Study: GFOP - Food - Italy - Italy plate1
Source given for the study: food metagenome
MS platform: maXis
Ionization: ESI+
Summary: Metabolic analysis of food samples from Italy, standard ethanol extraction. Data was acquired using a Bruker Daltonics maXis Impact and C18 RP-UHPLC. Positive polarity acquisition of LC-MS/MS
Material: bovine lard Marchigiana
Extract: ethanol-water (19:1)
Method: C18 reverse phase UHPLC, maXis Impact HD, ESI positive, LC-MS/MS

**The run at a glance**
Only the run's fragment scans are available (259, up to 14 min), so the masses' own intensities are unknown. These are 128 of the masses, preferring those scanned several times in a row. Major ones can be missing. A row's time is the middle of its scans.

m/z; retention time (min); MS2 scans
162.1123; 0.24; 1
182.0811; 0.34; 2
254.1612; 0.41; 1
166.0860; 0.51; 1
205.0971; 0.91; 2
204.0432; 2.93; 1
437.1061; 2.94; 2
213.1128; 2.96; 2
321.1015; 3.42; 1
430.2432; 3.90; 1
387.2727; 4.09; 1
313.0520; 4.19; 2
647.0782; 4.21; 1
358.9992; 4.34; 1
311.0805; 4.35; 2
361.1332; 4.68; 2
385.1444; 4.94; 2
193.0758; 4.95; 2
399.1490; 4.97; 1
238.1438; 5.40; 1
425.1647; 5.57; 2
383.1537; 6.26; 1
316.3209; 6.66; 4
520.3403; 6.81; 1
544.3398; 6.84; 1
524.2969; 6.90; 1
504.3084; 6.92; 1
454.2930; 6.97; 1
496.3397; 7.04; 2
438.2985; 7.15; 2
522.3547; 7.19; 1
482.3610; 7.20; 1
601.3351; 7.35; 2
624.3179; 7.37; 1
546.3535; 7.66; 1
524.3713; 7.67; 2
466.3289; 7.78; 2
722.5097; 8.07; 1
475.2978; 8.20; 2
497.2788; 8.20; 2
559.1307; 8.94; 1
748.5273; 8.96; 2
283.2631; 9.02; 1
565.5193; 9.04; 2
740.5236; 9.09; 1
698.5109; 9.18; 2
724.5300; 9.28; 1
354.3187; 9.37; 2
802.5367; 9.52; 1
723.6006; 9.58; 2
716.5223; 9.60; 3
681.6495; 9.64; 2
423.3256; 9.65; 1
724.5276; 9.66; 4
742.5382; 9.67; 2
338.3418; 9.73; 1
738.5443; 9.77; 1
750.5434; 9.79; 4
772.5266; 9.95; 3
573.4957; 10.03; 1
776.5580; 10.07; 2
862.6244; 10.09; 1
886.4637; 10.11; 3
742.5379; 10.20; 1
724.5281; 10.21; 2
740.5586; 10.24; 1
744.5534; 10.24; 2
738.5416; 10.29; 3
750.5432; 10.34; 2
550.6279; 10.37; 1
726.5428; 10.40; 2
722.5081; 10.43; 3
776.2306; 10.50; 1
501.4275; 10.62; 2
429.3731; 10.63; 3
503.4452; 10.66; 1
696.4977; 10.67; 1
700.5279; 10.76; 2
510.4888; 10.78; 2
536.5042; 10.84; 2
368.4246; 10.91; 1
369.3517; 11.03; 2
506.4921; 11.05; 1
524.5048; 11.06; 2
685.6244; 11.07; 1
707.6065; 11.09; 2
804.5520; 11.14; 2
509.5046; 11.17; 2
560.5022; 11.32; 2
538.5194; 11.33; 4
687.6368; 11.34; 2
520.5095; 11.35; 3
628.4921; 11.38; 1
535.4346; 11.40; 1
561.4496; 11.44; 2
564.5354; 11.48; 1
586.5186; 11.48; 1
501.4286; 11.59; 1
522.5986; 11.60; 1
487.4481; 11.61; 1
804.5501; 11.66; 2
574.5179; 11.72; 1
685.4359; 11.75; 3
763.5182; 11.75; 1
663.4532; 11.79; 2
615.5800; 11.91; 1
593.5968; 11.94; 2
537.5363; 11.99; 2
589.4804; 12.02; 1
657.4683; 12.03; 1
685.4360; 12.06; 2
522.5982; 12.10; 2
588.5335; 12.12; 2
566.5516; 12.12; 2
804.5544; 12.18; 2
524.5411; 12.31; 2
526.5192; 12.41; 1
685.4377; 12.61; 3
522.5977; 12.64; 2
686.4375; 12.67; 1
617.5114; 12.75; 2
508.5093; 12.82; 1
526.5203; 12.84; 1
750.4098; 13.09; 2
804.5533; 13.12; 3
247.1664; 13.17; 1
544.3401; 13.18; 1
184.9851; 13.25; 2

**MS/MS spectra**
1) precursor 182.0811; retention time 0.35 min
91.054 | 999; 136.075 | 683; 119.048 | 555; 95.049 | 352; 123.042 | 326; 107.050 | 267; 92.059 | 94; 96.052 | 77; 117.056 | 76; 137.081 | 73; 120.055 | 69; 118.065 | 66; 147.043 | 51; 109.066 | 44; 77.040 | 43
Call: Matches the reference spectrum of Tyrosine. Formula C9H11NO3, ion [M+H]+, structure Oc1ccc(CC(N)C(=O)O)cc1. The isomer 3-Hydroxyphenylalanine (NC(Cc1cccc(O)c1)C(=O)O) fits about as well.

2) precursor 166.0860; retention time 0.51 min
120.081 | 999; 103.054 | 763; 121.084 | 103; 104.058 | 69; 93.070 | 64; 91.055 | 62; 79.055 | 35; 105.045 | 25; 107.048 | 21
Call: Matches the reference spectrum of Phenylalanine. Formula C9H11NO2, ion [M+H]+, structure NC(Cc1ccccc1)C(=O)O.

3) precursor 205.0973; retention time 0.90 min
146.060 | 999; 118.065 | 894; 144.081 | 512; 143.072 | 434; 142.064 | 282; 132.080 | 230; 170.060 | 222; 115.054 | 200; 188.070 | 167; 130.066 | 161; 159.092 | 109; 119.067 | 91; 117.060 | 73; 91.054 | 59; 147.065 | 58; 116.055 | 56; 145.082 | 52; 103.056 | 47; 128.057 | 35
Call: Peaks explained: 146.060 C9H8NO+, 144.081 C10H10N+, 142.064 C10H8N+, 118.065 C8H8N+. [M+H]+ of Tryptophan (C11H12N2O2); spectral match. NC(Cc1c[nH]c2ccccc12)C(=O)O

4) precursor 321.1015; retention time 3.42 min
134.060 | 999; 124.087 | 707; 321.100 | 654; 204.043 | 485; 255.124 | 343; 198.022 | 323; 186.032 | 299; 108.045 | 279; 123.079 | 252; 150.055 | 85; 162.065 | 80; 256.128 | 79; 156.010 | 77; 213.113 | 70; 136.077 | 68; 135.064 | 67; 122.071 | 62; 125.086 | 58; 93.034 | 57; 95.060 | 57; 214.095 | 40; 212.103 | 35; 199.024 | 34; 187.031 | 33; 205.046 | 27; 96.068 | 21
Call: N4-Acetylsulfamethazine, C14H16N4O3S, [M+H]+, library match (level 2). SMILES CC(=O)Nc1ccc(S(=O)(=O)Nc2nc(C)cc(C)n2)cc1

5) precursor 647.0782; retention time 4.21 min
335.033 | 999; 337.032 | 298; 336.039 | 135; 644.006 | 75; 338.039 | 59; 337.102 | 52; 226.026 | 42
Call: Tentatively Cc1cc(C)nc(NS(=O)(=O)c2ccc(N)c(Cl)c2)n1 (C12H13ClN4O2S, [2M+Na]+). Likely class: Benzene and substituted derivatives. This ion alone may not settle the call.

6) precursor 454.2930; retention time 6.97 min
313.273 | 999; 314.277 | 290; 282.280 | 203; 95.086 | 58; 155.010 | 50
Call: Lipid: LPE 16:0 (C21H44NO7P, [M+H]+).

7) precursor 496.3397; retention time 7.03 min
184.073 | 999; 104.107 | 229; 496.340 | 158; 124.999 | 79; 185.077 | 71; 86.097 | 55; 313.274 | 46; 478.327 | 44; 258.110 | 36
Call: [M+H]+ of LPC 16:0, C24H50NO7P (rule-based lipid annotation).

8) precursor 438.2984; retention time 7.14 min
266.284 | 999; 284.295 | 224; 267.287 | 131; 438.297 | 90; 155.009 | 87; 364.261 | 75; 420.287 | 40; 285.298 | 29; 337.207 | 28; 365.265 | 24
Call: Lipid LPE O-16:1 (C21H44NO6P, [M+H]+), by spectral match.

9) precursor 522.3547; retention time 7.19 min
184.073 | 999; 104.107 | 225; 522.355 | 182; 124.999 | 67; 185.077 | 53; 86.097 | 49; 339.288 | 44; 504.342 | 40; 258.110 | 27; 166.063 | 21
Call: Level 3: LPC 18:1 | C26H52NO7P | [M+H]+.

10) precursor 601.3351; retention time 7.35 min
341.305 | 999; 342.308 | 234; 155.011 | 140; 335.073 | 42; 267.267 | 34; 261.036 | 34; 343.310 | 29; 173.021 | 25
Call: Probably LPI 18:0, C27H53O12P, as [M+H]+.

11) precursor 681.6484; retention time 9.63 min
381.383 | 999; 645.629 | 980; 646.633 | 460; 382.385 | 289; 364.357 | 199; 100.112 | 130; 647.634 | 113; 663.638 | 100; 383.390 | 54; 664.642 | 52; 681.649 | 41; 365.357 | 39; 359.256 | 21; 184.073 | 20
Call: Neutral losses: H2O to 663.638. Fragment formulas: 645.629 C42H81N2O2+, 381.383 C24H49N2O+. [M+H]+ of C42H84N2O4; a weak lead is CCCCCCC(O)CCCCCCCCCCC(=O)NCCCCCCNC(=O)CCCCCCCCCCC(O)CCCCCC or something close to it. Likely class: Fatty Acyls.

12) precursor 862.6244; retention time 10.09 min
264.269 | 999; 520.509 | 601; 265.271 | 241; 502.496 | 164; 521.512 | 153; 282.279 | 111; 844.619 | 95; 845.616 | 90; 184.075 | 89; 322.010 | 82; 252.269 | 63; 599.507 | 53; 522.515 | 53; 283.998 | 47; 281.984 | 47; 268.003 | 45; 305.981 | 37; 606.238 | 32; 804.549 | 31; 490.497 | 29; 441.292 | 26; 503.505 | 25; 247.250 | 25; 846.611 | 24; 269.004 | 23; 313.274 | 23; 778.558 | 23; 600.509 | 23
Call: Lipid Hex2Cer 18:1;O2/16:0 (C46H87NO13, [M+H]+), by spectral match.

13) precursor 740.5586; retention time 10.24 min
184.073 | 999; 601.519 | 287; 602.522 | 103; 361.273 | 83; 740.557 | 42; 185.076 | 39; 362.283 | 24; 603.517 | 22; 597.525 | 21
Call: Fragments: 601.519 C39H69O4+, 361.273 C23H37O3+, 184.073 C5H15NO4P+. Level 3: PC O-34:4 | C42H78NO7P | [M+H]+.

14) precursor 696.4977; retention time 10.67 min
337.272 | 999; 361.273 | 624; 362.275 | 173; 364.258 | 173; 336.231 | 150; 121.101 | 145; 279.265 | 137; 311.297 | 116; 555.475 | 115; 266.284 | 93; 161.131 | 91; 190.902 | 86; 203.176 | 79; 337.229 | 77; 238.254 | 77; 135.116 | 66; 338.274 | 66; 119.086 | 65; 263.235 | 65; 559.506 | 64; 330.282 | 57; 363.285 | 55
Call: [M+H]+ of PE O-34:5, C39H70NO7P.

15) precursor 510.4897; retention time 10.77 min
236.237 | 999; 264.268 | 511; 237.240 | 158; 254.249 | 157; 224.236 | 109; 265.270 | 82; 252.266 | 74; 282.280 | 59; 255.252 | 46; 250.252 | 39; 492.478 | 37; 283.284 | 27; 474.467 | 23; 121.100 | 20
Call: Level 3: Cer 32:1;O2 | C32H63NO3 | [M+H]+.

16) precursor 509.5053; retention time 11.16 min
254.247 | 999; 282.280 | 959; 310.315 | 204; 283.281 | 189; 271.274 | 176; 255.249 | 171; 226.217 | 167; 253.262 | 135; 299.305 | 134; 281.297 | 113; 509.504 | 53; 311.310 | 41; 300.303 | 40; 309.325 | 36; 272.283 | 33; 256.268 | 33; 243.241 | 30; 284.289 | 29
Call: [M+H]+ of C32H64N2O2; a weak lead is N-[2-(tetradecanoylamino)ethyl]hexadecanamide, CCCCCCCCCCCCCCCC(=O)NCCNC(=O)CCCCCCCCCCCCC or something close to it.

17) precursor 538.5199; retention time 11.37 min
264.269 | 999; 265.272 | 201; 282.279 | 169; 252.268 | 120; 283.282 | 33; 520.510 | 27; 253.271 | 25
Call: The fragments point to ceramide: Cer 18:1;O2/16:0, C34H67NO3, [M+H]+.

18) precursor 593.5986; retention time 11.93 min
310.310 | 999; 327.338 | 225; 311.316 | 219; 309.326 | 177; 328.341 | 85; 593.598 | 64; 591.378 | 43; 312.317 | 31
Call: Peaks explained: 327.338 C20H43N2O+, 310.310 C20H40NO+, 309.326 C20H41N2+. [M+H]+ of C38H76N2O2; probably CCCCCCCCCCCCCCCCCC(=O)NCCNC(=O)CCCCCCCCCCCCCCCCC or a near isomer.

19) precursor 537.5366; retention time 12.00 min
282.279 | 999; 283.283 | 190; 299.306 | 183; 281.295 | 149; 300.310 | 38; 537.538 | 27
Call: Fragment formulas: 299.306 C18H39N2O+, 282.279 C18H36NO+, 281.295 C18H37N2+. [M+H]+ of C34H68N2O2; a weak lead is N-[2-(hexadecanoylamino)ethyl]hexadecanamide, CCCCCCCCCCCCCCCC(=O)NCCNC(=O)CCCCCCCCCCCCCCC or something close to it. Likely class: Fatty Acyls.

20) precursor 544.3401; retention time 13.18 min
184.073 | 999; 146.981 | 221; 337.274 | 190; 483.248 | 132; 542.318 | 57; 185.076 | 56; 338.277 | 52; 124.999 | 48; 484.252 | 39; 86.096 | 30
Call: [M+H]+ of LPC 20:4, C28H50NO7P.

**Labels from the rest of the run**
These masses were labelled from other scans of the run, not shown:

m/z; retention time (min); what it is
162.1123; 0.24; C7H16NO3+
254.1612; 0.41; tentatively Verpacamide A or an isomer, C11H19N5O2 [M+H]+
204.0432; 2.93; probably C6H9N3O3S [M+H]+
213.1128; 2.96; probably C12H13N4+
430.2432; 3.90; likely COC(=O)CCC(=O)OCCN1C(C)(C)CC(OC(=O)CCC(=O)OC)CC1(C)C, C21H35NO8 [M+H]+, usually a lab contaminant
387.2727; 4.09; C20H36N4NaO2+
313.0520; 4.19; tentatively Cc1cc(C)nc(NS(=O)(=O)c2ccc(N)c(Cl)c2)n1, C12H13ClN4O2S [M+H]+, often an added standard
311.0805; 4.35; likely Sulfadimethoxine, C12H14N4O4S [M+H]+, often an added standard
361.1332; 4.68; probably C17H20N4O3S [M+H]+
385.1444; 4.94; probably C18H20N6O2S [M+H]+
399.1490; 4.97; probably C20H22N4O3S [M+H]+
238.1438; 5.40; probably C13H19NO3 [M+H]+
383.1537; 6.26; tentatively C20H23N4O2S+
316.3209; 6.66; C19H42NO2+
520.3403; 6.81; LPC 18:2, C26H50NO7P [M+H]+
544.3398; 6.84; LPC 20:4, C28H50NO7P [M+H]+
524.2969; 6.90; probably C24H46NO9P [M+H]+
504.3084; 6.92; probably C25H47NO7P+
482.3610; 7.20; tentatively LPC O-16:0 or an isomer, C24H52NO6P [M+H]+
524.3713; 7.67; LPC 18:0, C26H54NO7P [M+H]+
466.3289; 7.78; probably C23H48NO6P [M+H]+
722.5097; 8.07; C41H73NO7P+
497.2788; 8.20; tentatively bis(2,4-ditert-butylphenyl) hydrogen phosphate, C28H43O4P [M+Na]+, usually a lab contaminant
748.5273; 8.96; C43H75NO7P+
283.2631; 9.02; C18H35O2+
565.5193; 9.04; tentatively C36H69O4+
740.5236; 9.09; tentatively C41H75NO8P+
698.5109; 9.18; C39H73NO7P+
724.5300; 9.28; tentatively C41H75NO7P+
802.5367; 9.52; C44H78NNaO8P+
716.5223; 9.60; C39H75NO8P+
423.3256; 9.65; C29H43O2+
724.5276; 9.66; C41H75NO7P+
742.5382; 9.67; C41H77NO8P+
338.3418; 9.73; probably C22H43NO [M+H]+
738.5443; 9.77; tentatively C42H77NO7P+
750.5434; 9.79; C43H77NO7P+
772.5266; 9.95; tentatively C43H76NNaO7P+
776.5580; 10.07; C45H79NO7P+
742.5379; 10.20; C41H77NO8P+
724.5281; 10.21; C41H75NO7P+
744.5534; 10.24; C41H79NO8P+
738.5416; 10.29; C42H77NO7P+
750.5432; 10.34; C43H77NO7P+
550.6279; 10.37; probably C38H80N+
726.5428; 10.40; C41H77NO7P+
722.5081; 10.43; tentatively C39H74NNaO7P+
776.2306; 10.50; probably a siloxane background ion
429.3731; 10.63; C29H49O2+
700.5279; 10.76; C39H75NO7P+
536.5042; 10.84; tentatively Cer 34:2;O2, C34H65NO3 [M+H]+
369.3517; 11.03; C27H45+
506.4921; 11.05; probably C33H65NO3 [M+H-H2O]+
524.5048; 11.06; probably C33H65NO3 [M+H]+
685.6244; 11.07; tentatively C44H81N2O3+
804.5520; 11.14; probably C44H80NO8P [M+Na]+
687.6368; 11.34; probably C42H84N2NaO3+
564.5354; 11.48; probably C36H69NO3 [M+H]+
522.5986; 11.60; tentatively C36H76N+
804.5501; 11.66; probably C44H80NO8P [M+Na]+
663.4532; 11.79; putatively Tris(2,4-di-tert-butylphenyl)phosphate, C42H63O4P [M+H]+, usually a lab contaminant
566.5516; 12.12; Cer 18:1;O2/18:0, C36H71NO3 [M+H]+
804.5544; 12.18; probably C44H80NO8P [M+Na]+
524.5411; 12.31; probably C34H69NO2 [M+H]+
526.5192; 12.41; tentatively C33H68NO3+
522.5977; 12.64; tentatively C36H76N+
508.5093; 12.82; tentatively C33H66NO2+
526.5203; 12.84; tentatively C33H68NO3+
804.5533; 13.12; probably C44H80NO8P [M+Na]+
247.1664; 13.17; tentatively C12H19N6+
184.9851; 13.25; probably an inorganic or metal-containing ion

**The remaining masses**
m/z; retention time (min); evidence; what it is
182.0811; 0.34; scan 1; putatively Tyrosine or an isomer, C9H11NO3 [M+H]+
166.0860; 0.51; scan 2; putatively Phenylalanine, C9H11NO2 [M+H]+
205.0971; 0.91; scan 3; putatively Tryptophan, C11H12N2O2 [M+H]+
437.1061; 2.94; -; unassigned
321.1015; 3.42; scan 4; putatively N4-Acetylsulfamethazine, C14H16N4O3S [M+H]+
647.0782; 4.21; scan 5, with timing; probably [2M+Na]+ of the molecule that gives 313.0520 (tentatively Cc1cc(C)nc(NS(=O)(=O)c2ccc(N)c(Cl)c2)n1), often an added standard
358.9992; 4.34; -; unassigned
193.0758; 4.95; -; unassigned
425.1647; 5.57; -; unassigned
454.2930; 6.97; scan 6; LPE 16:0, C21H44NO7P [M+H]+
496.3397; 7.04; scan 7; LPC 16:0, C24H50NO7P [M+H]+
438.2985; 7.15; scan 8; putatively LPE O-16:1, C21H44NO6P [M+H]+
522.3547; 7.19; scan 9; LPC 18:1, C26H52NO7P [M+H]+
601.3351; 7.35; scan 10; likely LPI 18:0, C27H53O12P [M+H]+
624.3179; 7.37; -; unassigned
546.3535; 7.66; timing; probably [M+Na]+ of the molecule that gives 524.3713 (LPC 18:0)
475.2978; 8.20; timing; probably [M+H]+ of the molecule that gives 497.2788 (C28H43O4P), usually a lab contaminant
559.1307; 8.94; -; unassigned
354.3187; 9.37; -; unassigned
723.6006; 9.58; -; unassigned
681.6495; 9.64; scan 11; tentatively CCCCCCC(O)CCCCCCCCCCC(=O)NCCCCCCNC(=O)CCCCCCCCCCC(O)CCCCCC or an isomer, C42H84N2O4 [M+H]+, usually a lab contaminant
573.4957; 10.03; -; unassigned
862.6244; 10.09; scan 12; putatively Hex2Cer 18:1;O2/16:0, C46H87NO13 [M+H]+
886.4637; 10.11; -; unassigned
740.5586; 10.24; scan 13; PC O-34:4, C42H78NO7P [M+H]+
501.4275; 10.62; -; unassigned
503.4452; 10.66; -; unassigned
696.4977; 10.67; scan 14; PE O-34:5, C39H70NO7P [M+H]+
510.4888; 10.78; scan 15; Cer 32:1;O2, C32H63NO3 [M+H]+
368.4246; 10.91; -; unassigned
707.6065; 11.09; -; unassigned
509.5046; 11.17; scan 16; tentatively N-[2-(tetradecanoylamino)ethyl]hexadecanamide or an isomer, C32H64N2O2 [M+H]+, usually a lab contaminant
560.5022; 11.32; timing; probably [M+Na]+ of the molecule that gives 538.5194 (Cer 18:1;O2/16:0)
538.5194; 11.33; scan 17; Cer 18:1;O2/16:0, C34H67NO3 [M+H]+
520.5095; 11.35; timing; probably [M+H-H2O]+ of the molecule that gives 538.5194 (Cer 18:1;O2/16:0)
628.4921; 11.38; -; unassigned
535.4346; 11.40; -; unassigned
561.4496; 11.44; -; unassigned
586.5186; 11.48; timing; probably [M+Na]+ of the molecule that gives 564.5354 (C36H69NO3)
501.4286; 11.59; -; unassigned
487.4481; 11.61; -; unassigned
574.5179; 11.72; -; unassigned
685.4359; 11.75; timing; probably [M+Na]+ of the molecule that gives 663.4532 (putatively Tris(2,4-di-tert-butylphenyl)phosphate), usually a lab contaminant
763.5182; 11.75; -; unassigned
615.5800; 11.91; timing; probably [M+Na]+ of the molecule that gives 593.5968 (C38H76N2O2), usually a lab contaminant
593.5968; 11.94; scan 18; likely CCCCCCCCCCCCCCCCCC(=O)NCCNC(=O)CCCCCCCCCCCCCCCCC or an isomer, C38H76N2O2 [M+H]+, usually a lab contaminant
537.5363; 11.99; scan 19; tentatively N-[2-(hexadecanoylamino)ethyl]hexadecanamide or an isomer, C34H68N2O2 [M+H]+, usually a lab contaminant
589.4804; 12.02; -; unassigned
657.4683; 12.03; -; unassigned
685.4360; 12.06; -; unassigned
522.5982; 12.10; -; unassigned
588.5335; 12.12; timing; probably [M+Na]+ of the molecule that gives 566.5516 (Cer 18:1;O2/18:0)
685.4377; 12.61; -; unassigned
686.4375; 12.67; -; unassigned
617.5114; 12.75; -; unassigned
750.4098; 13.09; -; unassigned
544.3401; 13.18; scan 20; LPC 20:4, C28H50NO7P [M+H]+

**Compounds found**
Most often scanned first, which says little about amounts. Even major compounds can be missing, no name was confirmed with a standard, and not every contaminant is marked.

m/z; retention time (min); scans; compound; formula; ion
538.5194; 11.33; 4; Cer 18:1;O2/16:0; C34H67NO3; [M+H]+
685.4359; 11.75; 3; putatively Tris(2,4-di-tert-butylphenyl)phosphate, usually a lab contaminant; C42H63O4P; probably [M+Na]+
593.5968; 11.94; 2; likely CCCCCCCCCCCCCCCCCC(=O)NCCNC(=O)CCCCCCCCCCCCCCCCC or an isomer, usually a lab contaminant; C38H76N2O2; [M+H]+
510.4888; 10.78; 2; Cer 32:1;O2; C32H63NO3; [M+H]+
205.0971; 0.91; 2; putatively Tryptophan; C11H12N2O2; [M+H]+
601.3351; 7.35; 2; likely LPI 18:0; C27H53O12P; [M+H]+
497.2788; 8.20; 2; tentatively bis(2,4-ditert-butylphenyl) hydrogen phosphate, usually a lab contaminant; C28H43O4P; [M+Na]+
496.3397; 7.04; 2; LPC 16:0; C24H50NO7P; [M+H]+
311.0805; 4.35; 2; likely Sulfadimethoxine, often an added standard; C12H14N4O4S; [M+H]+
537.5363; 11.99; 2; tentatively N-[2-(hexadecanoylamino)ethyl]hexadecanamide or an isomer, usually a lab contaminant; C34H68N2O2; [M+H]+
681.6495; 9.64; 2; tentatively CCCCCCC(O)CCCCCCCCCCC(=O)NCCCCCCNC(=O)CCCCCCCCCCC(O)CCCCCC or an isomer, usually a lab contaminant; C42H84N2O4; [M+H]+
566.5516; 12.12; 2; Cer 18:1;O2/18:0; C36H71NO3; [M+H]+
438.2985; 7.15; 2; putatively LPE O-16:1; C21H44NO6P; [M+H]+
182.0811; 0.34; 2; putatively Tyrosine or an isomer; C9H11NO3; [M+H]+
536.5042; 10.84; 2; tentatively Cer 34:2;O2; C34H65NO3; [M+H]+
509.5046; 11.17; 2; tentatively N-[2-(tetradecanoylamino)ethyl]hexadecanamide or an isomer, usually a lab contaminant; C32H64N2O2; [M+H]+
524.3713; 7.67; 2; LPC 18:0; C26H54NO7P; [M+H]+
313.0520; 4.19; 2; tentatively Cc1cc(C)nc(NS(=O)(=O)c2ccc(N)c(Cl)c2)n1, often an added standard; C12H13ClN4O2S; [M+H]+
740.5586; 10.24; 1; PC O-34:4; C42H78NO7P; [M+H]+
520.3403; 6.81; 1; LPC 18:2; C26H50NO7P; [M+H]+
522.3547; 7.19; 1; LPC 18:1; C26H52NO7P; [M+H]+
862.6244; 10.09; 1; putatively Hex2Cer 18:1;O2/16:0; C46H87NO13; [M+H]+
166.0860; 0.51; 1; putatively Phenylalanine; C9H11NO2; [M+H]+
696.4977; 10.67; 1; PE O-34:5; C39H70NO7P; [M+H]+
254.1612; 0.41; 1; tentatively Verpacamide A or an isomer; C11H19N5O2; [M+H]+
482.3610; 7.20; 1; tentatively LPC O-16:0 or an isomer; C24H52NO6P; [M+H]+
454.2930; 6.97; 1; LPE 16:0; C21H44NO7P; [M+H]+
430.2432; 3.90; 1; likely COC(=O)CCC(=O)OCCN1C(C)(C)CC(OC(=O)CCC(=O)OC)CC1(C)C, usually a lab contaminant; C21H35NO8; [M+H]+
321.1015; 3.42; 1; putatively N4-Acetylsulfamethazine; C14H16N4O3S; [M+H]+
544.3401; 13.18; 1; LPC 20:4; C28H50NO7P; [M+H]+